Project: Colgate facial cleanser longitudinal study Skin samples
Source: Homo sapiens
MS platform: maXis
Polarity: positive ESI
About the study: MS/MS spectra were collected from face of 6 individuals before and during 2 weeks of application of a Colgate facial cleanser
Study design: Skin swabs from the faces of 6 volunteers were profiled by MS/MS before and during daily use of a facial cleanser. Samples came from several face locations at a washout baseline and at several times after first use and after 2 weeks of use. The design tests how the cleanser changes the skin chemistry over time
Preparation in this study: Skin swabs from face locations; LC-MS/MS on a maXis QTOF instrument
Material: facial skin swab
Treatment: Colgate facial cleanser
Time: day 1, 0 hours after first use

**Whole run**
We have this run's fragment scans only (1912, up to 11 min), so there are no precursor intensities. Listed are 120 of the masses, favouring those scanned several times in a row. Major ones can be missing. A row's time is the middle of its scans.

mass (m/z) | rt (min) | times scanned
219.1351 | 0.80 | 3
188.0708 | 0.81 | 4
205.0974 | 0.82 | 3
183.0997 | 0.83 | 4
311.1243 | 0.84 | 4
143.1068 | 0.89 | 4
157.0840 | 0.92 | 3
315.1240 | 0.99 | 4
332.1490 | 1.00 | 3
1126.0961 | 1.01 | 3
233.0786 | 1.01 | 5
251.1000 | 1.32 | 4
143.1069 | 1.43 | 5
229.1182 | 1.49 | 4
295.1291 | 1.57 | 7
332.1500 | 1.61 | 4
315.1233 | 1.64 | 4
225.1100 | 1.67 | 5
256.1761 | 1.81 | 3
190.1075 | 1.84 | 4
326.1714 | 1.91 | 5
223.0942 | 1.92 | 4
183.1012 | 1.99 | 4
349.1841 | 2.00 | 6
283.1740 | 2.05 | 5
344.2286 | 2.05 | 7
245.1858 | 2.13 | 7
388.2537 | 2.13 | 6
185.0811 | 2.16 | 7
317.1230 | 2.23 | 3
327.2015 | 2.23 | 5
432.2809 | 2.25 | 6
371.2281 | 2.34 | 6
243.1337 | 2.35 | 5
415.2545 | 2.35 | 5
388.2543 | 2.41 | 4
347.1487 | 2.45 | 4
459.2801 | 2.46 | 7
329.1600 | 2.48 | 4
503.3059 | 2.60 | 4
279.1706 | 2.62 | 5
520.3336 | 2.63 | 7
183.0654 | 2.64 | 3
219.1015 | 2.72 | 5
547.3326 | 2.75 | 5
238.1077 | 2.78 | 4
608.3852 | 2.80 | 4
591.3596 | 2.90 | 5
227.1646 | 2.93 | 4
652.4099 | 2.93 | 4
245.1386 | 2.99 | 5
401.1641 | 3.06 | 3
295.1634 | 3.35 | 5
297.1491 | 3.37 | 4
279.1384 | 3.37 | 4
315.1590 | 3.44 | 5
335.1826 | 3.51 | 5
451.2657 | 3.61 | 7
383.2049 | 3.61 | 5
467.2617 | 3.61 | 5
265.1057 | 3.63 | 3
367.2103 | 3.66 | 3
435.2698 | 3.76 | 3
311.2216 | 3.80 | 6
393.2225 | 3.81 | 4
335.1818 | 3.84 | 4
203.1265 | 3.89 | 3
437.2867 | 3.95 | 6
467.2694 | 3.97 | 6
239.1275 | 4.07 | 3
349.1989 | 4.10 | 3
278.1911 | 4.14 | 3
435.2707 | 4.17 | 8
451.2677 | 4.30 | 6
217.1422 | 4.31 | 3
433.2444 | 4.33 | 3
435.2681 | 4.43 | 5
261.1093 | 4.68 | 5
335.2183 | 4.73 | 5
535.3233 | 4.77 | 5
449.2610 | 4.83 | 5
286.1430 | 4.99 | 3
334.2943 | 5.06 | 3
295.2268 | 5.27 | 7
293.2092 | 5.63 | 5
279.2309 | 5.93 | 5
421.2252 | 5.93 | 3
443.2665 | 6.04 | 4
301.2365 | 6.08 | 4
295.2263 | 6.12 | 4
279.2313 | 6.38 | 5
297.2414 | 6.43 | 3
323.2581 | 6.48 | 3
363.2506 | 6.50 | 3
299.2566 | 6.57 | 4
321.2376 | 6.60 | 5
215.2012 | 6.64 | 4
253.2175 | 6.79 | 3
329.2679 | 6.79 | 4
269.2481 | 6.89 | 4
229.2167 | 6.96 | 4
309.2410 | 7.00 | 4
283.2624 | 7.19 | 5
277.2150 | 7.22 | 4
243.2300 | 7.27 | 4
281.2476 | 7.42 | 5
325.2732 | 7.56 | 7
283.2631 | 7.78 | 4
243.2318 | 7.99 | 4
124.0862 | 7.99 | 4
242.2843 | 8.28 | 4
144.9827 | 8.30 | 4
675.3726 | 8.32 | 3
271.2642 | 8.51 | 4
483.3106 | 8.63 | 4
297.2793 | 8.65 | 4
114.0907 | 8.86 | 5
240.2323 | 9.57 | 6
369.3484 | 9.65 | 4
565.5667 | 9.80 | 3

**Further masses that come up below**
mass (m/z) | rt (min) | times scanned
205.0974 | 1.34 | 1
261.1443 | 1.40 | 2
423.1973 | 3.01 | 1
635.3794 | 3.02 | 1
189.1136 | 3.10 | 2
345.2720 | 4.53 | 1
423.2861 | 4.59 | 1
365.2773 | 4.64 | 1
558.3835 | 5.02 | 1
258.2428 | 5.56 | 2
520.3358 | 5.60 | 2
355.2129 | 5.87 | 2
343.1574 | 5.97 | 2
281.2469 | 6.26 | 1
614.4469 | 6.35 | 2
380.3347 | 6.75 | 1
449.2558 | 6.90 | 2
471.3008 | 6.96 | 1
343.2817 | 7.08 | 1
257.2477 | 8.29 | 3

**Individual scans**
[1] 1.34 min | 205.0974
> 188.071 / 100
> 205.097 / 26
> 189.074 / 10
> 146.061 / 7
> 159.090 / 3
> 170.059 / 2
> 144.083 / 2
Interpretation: [M+H]+ of C11H12N2O2, probably Tryptophan, NC(Cc1c[nH]c2ccccc12)C(=O)O. Class: Indoles and derivatives.
Chance of each structure for C11H12N2O2 [M+H]+:
- 78% Tryptophan, NC(Cc1c[nH]c2ccccc12)C(=O)O
- 22% other
Assigned peaks:
- 205.097: C11H13N2O2+ (precursor)
- 188.071: C11H10NO2+
- 146.061: C9H8NO+

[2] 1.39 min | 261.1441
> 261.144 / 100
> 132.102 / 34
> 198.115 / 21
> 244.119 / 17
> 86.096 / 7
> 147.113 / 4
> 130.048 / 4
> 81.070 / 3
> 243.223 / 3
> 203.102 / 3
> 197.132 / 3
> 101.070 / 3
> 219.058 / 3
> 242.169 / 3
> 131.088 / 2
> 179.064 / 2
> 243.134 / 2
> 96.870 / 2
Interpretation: Tentatively gamma-Glutamylleucine, CC(C)CC(NC(=O)CCC(N)C(=O)O)C(=O)O or a related isomer (C11H20N2O5, [M+H]+). Class: Carboxylic acids and derivatives.
Assigned peaks:
- 261.144: C11H21N2O5+ (precursor)
- 244.119: C11H18NO5+
- 243.134: C11H19N2O4+
- 203.102: C8H15N2O4+
- 147.113: C6H15N2O2+
- 132.102: C6H14NO2+
- 101.070: C4H9N2O+
- 86.096: C5H12N+
- 81.070: C6H9+

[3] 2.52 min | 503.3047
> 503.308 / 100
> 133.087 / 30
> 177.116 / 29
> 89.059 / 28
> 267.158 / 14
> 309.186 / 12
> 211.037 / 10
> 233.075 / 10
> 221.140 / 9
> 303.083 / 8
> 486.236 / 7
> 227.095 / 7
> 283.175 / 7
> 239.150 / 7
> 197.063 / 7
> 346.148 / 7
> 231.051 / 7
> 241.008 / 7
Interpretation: [M+H]+ of C22H46O12, probably undecaethylene glycol, OCCOCCOCCOCCOCCOCCOCCOCCOCCOCCOCCO.

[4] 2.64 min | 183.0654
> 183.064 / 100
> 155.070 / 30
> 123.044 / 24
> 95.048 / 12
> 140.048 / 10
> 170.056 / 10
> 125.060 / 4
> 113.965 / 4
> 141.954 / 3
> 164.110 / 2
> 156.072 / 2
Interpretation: [M+H]+ of C9H10O4. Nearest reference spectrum Syringaldehyde, COc1cc(C=O)cc(OC)c1O; the fit is partial, so an isomer is as likely. Class: Benzenoids > Phenols.
Assigned peaks:
- 183.064: C9H11O4+ (precursor)
- 155.070: C8H11O3+
- 123.044: C7H7O2+
- 95.048: C6H7O+

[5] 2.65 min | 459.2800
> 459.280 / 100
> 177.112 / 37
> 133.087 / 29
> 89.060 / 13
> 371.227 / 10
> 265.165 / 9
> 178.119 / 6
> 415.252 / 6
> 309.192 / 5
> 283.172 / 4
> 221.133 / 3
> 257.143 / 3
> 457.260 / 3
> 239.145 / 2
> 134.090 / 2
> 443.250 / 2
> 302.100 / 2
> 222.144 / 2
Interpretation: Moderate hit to decaethylene glycol, OCCOCCOCCOCCOCCOCCOCCOCCOCCOCCO; C20H42O11 as [M+H]+. The formula is firmer than the structure. Class: Organic oxygen compounds / Organooxygen compounds.
Assigned peaks:
- 459.280: C20H43O11+ (precursor)
- 415.252: C18H39O10+
- 371.227: C16H35O9+
- 309.192: C14H29O7+
- 265.165: C12H25O6+
- 177.112: C8H17O4+
- 133.087: C6H13O3+
- 89.060: C4H9O2+

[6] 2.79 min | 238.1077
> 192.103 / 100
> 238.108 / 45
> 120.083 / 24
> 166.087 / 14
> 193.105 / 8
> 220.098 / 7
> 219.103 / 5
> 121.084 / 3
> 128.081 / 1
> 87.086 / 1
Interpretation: Tentatively N-lactoyl-phenylalanine, CC(O)C(=O)NC(Cc1ccccc1)C(=O)O (C12H15NO4, [M+H]+). Class: Carboxylic acids and derivatives.
Chance of each structure for C12H15NO4 [M+H]+:
- 61% N-lactoyl-phenylalanine, CC(O)C(=O)NC(Cc1ccccc1)C(=O)O
- 7% 3-hydroxypropionyl phenylalanine, O=C(CCO)NC(Cc1ccccc1)C(=O)O
- 32% other
Assigned peaks:
- 238.108: C12H16NO4+ (precursor)
- 220.098: C12H14NO3+
- 192.103: C11H14NO2+
- 166.087: C9H12NO2+

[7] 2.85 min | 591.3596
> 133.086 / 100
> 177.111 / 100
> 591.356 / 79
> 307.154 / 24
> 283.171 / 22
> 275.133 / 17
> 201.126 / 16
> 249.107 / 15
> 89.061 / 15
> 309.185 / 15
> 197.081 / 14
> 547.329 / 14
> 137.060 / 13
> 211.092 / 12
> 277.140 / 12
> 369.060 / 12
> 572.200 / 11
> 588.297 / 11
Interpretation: [M+H]+ of C26H54O14, probably HO-PEG13-OH, OCCOCCOCCOCCOCCOCCOCCOCCOCCOCCOCCOCCOCCO. Class: Organooxygen compounds.
Chance of each structure for C26H54O14 [M+H]+:
- 83% HO-PEG13-OH, OCCOCCOCCOCCOCCOCCOCCOCCOCCOCCOCCOCCOCCO
- 17% other
Assigned peaks:
- 591.356: C26H55O14+ (precursor)
- 547.329: C24H51O13+
- 309.185: C21H25O2+
- 307.154: C17H23O5+
- 283.171: C19H23O2+
- 201.126: C14H17O+
- 197.081: C10H13O4+
- 177.111: C8H17O4+ (*CCOCCOCCOCCO)
- 137.060: C8H9O2+
- 133.086: C6H13O3+ (*CCOCCOCCO)

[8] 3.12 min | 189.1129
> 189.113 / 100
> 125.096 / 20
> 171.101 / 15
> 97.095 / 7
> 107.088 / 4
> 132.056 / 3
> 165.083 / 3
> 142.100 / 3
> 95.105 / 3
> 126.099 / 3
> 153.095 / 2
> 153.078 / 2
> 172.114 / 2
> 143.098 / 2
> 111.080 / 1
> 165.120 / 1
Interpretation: Tentatively Azelaic acid, O=C(O)CCCCCCCC(=O)O (C9H16O4, [M+H]+). Class: Fatty Acyls. This scan alone may not settle the call.
Chance of each structure for C9H16O4 [M+H]+:
- 63% Azelaic acid, O=C(O)CCCCCCCC(=O)O
- 37% other
Assigned peaks:
- 189.113: C9H17O4+ (precursor)
- 171.101: C9H15O3+
- 125.096: C8H13O+
- 111.080: C7H11O+

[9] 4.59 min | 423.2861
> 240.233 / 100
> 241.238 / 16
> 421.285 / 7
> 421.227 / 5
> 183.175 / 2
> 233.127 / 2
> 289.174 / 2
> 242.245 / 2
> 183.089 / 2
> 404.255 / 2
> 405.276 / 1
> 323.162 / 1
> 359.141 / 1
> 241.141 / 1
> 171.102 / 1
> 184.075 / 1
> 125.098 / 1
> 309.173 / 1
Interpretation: [M+H]+ of C20H42N2O5S; probably CCCCCCCCCCCC(=O)NCCC[N+](C)(C)CC(O)CS(=O)(=O)[O-] or a near isomer. Class: Fatty Acyls.
Assigned peaks:
- 240.233: C15H30NO+

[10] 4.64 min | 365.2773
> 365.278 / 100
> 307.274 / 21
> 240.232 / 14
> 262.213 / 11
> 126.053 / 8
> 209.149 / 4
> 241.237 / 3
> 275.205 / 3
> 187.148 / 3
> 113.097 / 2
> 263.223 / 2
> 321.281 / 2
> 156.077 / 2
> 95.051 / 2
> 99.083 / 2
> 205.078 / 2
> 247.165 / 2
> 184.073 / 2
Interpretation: Tentatively Lauramidopropyl betaine, CCCCCCCCCCCC(=O)NCCC[N+](C)(C)CC(=O)[O-] or a related isomer (C19H38N2O3, [M+Na]+).
Assigned peaks:
- 365.278: C19H38N2NaO3+ (precursor)
- 262.213: C15H29NNaO+
- 247.165: C14H24NaO2+
- 240.232: C15H30NO+
- 187.148: C14H19+
- 126.053: C4H9NNaO2+
- 113.097: C7H13O+

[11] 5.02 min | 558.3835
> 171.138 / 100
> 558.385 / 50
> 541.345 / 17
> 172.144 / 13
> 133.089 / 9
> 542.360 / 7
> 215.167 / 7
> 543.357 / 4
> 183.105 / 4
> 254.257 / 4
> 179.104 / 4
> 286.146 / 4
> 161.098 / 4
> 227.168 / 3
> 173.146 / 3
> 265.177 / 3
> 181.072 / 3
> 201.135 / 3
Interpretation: Tentatively CCCCCCCC(=O)OCCOCCOCCOCCOCCOCCOCCOCCOCCO (C26H52O11, [M+NH4]+). This scan alone may not settle the call.
Chance of each structure for C26H52O11 [M+NH4]+:
- 70% CCCCCCCC(=O)OCCOCCOCCOCCOCCOCCOCCOCCOCCO
- 5% CCCCC(CC)C(=O)OCCOCCOCCOCCOCCOCCOCCOCCOCCO
- 25% other
Assigned peaks:
- 558.385: C26H56NO11+ (precursor)
- 171.138: C10H19O2+

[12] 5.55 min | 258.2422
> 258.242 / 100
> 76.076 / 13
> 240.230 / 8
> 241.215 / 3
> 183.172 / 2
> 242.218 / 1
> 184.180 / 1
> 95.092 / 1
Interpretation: Tentatively Lauric isopropanolamide, CCCCCCCCCCCC(=O)NCC(C)O or a related isomer (C15H31NO2, [M+H]+). Class: Fatty Acyls.
Assigned peaks:
- 258.242: C15H32NO2+ (precursor)
- 241.215: C15H29O2+
- 240.230: C15H30NO+
- 76.076: C3H10NO+

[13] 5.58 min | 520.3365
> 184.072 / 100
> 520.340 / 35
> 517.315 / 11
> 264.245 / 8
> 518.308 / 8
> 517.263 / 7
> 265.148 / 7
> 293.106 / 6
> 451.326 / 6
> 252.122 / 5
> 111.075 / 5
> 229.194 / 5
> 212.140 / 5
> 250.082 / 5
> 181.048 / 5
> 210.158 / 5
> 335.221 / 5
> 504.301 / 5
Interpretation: A weak lead: LPC 18:2, C26H50NO7P, [M+H]+.
Assigned peaks:
- 520.340: C26H51NO7P+ (precursor)
- 252.122: C13H18NO4+
- 250.082: C9H17NO5P+
- 229.194: C17H25+
- 212.140: C8H23NO3P+
- 184.072: C5H15NO4P+
- 181.048: C9H9O4+

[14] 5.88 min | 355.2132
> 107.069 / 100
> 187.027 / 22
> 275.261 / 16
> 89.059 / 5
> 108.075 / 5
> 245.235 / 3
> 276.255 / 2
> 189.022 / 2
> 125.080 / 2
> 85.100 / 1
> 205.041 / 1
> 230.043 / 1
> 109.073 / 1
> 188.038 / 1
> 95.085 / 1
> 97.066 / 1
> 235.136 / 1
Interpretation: [M+H]+ of C16H34O6S; probably 2-(2-dodecoxyethoxy)ethyl hydrogen sulfate, CCCCCCCCCCCCOCCOCCOS(=O)(=O)O or a near isomer. Class: Organic sulfuric acids and derivatives.
Assigned peaks:
- 187.027: C4H11O6S+
- 107.069: C4H11O3+
- 89.059: C4H9O2+

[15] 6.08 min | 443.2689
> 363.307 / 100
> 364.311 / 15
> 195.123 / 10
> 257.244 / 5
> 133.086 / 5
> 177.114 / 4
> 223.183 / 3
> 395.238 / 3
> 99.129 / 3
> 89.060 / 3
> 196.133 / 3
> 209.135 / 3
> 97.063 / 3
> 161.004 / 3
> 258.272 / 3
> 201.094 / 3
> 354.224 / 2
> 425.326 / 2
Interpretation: [M+H]+ of C20H42O8S; probably CCCCCCCCCCCCOCCOCCOCCOCCOS(=O)(=O)O or a near isomer. Class: Organic sulfuric acids and derivatives.
Assigned peaks:
- 363.307: C20H43O5+
- 195.123: C8H19O5+
- 133.086: C6H13O3+

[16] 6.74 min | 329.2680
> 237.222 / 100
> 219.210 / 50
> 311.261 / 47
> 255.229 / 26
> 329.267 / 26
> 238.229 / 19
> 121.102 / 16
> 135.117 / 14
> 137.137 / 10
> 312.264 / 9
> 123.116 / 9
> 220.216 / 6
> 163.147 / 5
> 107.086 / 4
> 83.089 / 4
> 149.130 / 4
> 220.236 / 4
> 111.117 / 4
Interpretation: Likely the lipid MG 16:1 (C19H36O4, [M+H]+).
Assigned peaks:
- 329.267: C19H37O4+ (precursor)
- 237.222: C16H29O+
- 219.210: C16H27+
- 163.147: C12H19+
- 135.117: C10H15+
- 123.116: C9H15+
- 121.102: C9H13+
- 107.086: C8H11+

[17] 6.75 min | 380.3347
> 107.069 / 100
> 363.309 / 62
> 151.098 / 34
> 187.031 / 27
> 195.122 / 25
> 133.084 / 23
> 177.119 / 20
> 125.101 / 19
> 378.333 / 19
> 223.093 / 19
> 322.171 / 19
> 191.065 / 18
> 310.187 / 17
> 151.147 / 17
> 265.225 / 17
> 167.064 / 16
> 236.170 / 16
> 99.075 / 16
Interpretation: Tentatively 3,6,9,12-Tetraoxatetracosan-1-ol, CCCCCCCCCCCCOCCOCCOCCOCCO or a related isomer (C20H42O5, [M+NH4]+). Some main peaks are unassigned, so the spectrum may be mixed.

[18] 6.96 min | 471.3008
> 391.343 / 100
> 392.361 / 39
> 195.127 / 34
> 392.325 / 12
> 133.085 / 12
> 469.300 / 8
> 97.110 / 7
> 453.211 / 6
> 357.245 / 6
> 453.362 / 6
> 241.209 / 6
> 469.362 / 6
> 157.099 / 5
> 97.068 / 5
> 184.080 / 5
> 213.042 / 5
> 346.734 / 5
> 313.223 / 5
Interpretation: Tentatively CCCCCCCCCCCCCCOCCOCCOCCOCCOS(=O)(=O)O or a related isomer (C22H46O8S, [M+H]+). Class: Organic sulfuric acids and derivatives. This scan alone may not settle the call.
Assigned peaks:
- 391.343: C22H47O5+
- 357.245: C20H37O3S+
- 213.042: C6H13O6S+
- 133.085: C6H13O3+

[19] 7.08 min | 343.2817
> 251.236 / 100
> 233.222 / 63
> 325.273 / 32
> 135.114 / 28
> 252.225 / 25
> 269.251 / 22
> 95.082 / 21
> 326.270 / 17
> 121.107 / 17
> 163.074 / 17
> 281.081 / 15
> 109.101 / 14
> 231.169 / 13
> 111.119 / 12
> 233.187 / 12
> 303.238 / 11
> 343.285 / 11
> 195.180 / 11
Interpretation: Likely the lipid MG 17:1 (C20H38O4, [M+H]+). Some main peaks are unassigned, so the spectrum may be mixed.

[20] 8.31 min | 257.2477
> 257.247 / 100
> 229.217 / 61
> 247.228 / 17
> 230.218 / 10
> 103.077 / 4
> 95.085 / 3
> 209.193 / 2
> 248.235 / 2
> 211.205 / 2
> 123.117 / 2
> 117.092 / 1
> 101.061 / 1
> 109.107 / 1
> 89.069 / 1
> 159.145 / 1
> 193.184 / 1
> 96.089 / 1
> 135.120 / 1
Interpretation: Tentatively Ethyl myristate, CCCCCCCCCCCCCC(=O)OCC or a related isomer (C16H32O2, [M+H]+). Class: Fatty Acyls.
Assigned peaks:
- 257.247: C16H33O2+ (precursor)
- 229.217: C14H29O2+
- 95.085: C7H11+

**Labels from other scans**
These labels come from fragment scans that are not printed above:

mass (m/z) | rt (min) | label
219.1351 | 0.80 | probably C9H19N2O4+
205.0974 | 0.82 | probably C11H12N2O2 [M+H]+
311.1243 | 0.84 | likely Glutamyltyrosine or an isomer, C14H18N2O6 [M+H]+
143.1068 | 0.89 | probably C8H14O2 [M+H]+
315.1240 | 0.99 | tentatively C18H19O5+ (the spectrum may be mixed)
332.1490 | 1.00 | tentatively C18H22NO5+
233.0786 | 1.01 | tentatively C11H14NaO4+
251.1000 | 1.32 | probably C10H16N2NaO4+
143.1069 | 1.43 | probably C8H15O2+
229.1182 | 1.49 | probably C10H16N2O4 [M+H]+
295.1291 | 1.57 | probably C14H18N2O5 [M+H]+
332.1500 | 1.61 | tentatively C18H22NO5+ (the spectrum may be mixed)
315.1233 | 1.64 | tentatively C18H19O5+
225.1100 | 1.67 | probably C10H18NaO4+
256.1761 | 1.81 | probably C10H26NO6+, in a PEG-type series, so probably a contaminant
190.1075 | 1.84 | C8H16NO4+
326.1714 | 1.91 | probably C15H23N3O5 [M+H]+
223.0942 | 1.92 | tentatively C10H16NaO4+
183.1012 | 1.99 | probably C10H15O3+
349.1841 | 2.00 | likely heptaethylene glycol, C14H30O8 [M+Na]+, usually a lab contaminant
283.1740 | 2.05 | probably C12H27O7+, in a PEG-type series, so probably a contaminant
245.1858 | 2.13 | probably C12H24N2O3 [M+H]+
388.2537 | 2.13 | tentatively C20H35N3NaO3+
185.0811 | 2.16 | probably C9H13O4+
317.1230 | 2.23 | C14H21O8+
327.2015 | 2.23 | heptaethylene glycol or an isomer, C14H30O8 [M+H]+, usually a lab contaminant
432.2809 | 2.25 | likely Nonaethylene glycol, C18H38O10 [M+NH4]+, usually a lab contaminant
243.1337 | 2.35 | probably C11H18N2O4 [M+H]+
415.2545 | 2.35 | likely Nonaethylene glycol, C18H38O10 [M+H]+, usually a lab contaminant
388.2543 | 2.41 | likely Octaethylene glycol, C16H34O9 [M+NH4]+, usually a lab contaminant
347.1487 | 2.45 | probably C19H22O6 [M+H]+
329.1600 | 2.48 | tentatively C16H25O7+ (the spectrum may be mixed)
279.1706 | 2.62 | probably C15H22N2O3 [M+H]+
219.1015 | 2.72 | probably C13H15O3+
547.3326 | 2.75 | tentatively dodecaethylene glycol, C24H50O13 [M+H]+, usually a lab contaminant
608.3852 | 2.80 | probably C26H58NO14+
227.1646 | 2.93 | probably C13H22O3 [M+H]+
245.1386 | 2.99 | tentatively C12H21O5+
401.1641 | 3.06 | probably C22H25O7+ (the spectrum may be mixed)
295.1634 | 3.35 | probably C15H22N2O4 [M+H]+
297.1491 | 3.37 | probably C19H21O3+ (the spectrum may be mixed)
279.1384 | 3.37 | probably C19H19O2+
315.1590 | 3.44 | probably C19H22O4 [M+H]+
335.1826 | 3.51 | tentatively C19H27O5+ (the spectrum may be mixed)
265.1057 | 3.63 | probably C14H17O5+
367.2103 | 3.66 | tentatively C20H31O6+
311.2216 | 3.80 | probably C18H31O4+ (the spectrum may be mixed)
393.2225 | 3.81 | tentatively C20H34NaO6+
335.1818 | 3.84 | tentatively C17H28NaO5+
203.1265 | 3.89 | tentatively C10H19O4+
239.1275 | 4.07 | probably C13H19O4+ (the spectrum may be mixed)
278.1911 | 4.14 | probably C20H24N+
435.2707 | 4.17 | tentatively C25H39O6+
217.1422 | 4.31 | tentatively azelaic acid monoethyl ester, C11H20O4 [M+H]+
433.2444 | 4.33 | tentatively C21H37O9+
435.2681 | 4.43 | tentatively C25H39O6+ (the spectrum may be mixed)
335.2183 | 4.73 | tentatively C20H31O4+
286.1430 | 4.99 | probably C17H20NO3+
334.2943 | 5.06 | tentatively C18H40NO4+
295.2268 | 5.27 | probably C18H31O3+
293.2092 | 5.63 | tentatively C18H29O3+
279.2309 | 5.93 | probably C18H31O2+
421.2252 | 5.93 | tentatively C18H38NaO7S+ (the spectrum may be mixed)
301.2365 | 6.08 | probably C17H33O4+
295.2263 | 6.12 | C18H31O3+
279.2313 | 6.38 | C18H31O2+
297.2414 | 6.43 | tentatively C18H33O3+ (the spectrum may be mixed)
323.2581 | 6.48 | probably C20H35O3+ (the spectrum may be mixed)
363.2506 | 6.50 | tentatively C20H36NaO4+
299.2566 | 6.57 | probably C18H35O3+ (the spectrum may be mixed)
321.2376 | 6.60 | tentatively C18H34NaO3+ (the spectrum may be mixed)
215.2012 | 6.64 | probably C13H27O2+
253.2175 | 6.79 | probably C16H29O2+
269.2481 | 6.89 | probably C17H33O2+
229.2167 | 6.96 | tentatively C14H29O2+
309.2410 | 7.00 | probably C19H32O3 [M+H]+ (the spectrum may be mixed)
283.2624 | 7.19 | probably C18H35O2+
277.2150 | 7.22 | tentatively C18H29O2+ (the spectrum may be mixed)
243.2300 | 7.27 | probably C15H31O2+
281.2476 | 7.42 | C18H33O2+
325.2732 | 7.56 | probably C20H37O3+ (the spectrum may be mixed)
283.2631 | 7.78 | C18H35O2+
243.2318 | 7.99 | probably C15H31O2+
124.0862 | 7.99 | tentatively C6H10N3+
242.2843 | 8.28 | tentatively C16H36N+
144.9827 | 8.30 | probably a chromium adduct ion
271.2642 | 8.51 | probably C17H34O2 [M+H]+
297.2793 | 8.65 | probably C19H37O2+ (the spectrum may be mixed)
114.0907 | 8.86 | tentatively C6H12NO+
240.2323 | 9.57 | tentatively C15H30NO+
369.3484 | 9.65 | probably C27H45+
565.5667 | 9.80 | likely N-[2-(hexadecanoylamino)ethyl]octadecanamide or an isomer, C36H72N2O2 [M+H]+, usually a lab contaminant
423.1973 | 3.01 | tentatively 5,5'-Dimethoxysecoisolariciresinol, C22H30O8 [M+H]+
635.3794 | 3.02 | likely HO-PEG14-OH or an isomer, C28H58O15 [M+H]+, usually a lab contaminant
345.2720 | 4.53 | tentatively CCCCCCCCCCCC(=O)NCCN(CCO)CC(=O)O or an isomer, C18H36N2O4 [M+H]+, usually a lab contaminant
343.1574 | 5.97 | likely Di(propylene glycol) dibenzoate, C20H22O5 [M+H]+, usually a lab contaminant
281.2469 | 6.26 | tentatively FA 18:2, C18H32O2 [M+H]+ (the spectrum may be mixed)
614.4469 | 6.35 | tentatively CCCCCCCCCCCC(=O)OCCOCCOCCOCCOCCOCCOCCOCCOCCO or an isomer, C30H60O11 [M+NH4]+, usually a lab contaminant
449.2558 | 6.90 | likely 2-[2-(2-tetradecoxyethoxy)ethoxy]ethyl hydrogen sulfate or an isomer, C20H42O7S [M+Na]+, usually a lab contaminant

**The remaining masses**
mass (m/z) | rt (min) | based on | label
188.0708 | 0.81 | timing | probably [M+H-NH3]+ of the molecule that gives 205.0974 (C11H12N2O2)
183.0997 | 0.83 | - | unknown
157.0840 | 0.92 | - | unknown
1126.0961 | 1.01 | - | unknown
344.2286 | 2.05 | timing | probably [M+NH4]+ of the molecule that gives 349.1841 (likely heptaethylene glycol), usually a lab contaminant
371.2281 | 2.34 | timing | probably [M+H]+ of the molecule that gives 388.2543 (likely Octaethylene glycol), usually a lab contaminant
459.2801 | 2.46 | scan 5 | tentatively decaethylene glycol or an isomer, C20H42O11 [M+H]+, usually a lab contaminant
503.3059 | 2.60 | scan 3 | likely undecaethylene glycol, C22H46O12 [M+H]+, usually a lab contaminant
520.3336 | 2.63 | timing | probably [M+NH4]+ of the molecule that gives 503.3059 (likely undecaethylene glycol), usually a lab contaminant
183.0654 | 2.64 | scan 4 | tentatively Syringaldehyde or an isomer, C9H10O4 [M+H]+
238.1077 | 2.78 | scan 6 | tentatively N-lactoyl-phenylalanine, C12H15NO4 [M+H]+
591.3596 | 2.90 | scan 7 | likely HO-PEG13-OH, C26H54O14 [M+H]+, usually a lab contaminant
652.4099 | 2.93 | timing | probably [M+NH4]+ of the molecule that gives 635.3794 (likely HO-PEG14-OH or an isomer), usually a lab contaminant
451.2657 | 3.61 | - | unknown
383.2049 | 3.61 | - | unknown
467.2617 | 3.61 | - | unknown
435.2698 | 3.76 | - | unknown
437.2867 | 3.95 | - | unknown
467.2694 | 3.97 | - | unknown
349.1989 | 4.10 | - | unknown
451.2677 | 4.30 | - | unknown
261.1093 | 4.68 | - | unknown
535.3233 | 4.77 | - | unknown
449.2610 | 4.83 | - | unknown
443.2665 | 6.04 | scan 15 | likely CCCCCCCCCCCCOCCOCCOCCOCCOS(=O)(=O)O or an isomer, C20H42O8S [M+H]+, usually a lab contaminant
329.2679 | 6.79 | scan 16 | likely MG 16:1, C19H36O4 [M+H]+
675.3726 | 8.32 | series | probably an ethoxylated polymer, one of a series 44.026 Da apart in neutral mass
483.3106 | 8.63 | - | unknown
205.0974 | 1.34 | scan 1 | likely Tryptophan, C11H12N2O2 [M+H]+
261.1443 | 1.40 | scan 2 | tentatively gamma-Glutamylleucine or an isomer, C11H20N2O5 [M+H]+
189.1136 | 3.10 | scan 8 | tentatively Azelaic acid, C9H16O4 [M+H]+
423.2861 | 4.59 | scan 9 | likely CCCCCCCCCCCC(=O)NCCC[N+](C)(C)CC(O)CS(=O)(=O)[O-] or an isomer, C20H42N2O5S [M+H]+, usually a lab contaminant
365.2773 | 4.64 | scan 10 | tentatively Lauramidopropyl betaine or an isomer, C19H38N2O3 [M+Na]+, usually a lab contaminant
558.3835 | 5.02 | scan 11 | tentatively CCCCCCCC(=O)OCCOCCOCCOCCOCCOCCOCCOCCOCCO, C26H52O11 [M+NH4]+, usually a lab contaminant
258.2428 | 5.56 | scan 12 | tentatively Lauric isopropanolamide or an isomer, C15H31NO2 [M+H]+
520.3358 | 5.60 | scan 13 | tentatively LPC 18:2, C26H50NO7P [M+H]+
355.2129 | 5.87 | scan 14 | likely 2-(2-dodecoxyethoxy)ethyl hydrogen sulfate or an isomer, C16H34O6S [M+H]+, usually a lab contaminant
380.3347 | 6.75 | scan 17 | tentatively 3,6,9,12-Tetraoxatetracosan-1-ol or an isomer, C20H42O5 [M+NH4]+ (the spectrum may be mixed), usually a lab contaminant
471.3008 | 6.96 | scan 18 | tentatively CCCCCCCCCCCCCCOCCOCCOCCOCCOS(=O)(=O)O or an isomer, C22H46O8S [M+H]+, usually a lab contaminant
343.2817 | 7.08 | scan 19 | likely MG 17:1, C20H38O4 [M+H]+ (the spectrum may be mixed)
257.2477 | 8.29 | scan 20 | tentatively Ethyl myristate or an isomer, C16H32O2 [M+H]+

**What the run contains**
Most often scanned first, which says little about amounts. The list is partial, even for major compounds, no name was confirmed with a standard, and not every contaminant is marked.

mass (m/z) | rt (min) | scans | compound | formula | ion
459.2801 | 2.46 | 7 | tentatively decaethylene glycol or an isomer, usually a lab contaminant | C20H42O11 | [M+H]+
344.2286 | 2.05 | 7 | likely heptaethylene glycol, usually a lab contaminant | C14H30O8 | probably [M+NH4]+
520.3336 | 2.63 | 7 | likely undecaethylene glycol, usually a lab contaminant | C22H46O12 | probably [M+NH4]+
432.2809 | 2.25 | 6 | likely Nonaethylene glycol, usually a lab contaminant | C18H38O10 | [M+NH4]+
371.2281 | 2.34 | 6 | likely Octaethylene glycol, usually a lab contaminant | C16H34O9 | probably [M+H]+
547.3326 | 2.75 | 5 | tentatively dodecaethylene glycol, usually a lab contaminant | C24H50O13 | [M+H]+
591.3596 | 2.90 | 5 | likely HO-PEG13-OH, usually a lab contaminant | C26H54O14 | [M+H]+
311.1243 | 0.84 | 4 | likely Glutamyltyrosine or an isomer | C14H18N2O6 | [M+H]+
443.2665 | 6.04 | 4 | likely CCCCCCCCCCCCOCCOCCOCCOCCOS(=O)(=O)O or an isomer, usually a lab contaminant | C20H42O8S | [M+H]+
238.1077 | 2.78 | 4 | tentatively N-lactoyl-phenylalanine | C12H15NO4 | [M+H]+
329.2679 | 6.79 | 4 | likely MG 16:1 | C19H36O4 | [M+H]+
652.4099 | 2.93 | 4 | likely HO-PEG14-OH or an isomer, usually a lab contaminant | C28H58O15 | probably [M+NH4]+
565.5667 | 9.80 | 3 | likely N-[2-(hexadecanoylamino)ethyl]octadecanamide or an isomer, usually a lab contaminant | C36H72N2O2 | [M+H]+
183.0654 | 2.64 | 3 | tentatively Syringaldehyde or an isomer | C9H10O4 | [M+H]+
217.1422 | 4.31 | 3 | tentatively azelaic acid monoethyl ester | C11H20O4 | [M+H]+
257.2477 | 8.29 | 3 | tentatively Ethyl myristate or an isomer | C16H32O2 | [M+H]+
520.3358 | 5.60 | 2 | tentatively LPC 18:2 | C26H50NO7P | [M+H]+
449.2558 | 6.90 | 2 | likely 2-[2-(2-tetradecoxyethoxy)ethoxy]ethyl hydrogen sulfate or an isomer, usually a lab contaminant | C20H42O7S | [M+Na]+
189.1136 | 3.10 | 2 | tentatively Azelaic acid | C9H16O4 | [M+H]+
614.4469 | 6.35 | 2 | tentatively CCCCCCCCCCCC(=O)OCCOCCOCCOCCOCCOCCOCCOCCOCCO or an isomer, usually a lab contaminant | C30H60O11 | [M+NH4]+
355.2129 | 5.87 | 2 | likely 2-(2-dodecoxyethoxy)ethyl hydrogen sulfate or an isomer, usually a lab contaminant | C16H34O6S | [M+H]+
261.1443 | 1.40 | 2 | tentatively gamma-Glutamylleucine or an isomer | C11H20N2O5 | [M+H]+
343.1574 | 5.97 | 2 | likely Di(propylene glycol) dibenzoate, usually a lab contaminant | C20H22O5 | [M+H]+
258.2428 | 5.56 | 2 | tentatively Lauric isopropanolamide or an isomer | C15H31NO2 | [M+H]+
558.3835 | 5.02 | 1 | tentatively CCCCCCCC(=O)OCCOCCOCCOCCOCCOCCOCCOCCOCCO, usually a lab contaminant | C26H52O11 | [M+NH4]+
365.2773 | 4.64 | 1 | tentatively Lauramidopropyl betaine or an isomer, usually a lab contaminant | C19H38N2O3 | [M+Na]+
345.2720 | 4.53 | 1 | tentatively CCCCCCCCCCCC(=O)NCCN(CCO)CC(=O)O or an isomer, usually a lab contaminant | C18H36N2O4 | [M+H]+
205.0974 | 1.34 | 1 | likely Tryptophan | C11H12N2O2 | [M+H]+
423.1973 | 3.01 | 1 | tentatively 5,5'-Dimethoxysecoisolariciresinol | C22H30O8 | [M+H]+
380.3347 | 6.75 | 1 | tentatively 3,6,9,12-Tetraoxatetracosan-1-ol or an isomer (the spectrum may be mixed), usually a lab contaminant | C20H42O5 | [M+NH4]+
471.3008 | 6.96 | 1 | tentatively CCCCCCCCCCCCCCOCCOCCOCCOCCOS(=O)(=O)O or an isomer, usually a lab contaminant | C22H46O8S | [M+H]+
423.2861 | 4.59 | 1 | likely CCCCCCCCCCCC(=O)NCCC[N+](C)(C)CC(O)CS(=O)(=O)[O-] or an isomer, usually a lab contaminant | C20H42N2O5S | [M+H]+
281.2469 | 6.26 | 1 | tentatively FA 18:2 (the spectrum may be mixed) | C18H32O2 | [M+H]+
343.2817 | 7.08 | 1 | likely MG 17:1 (the spectrum may be mixed) | C20H38O4 | [M+H]+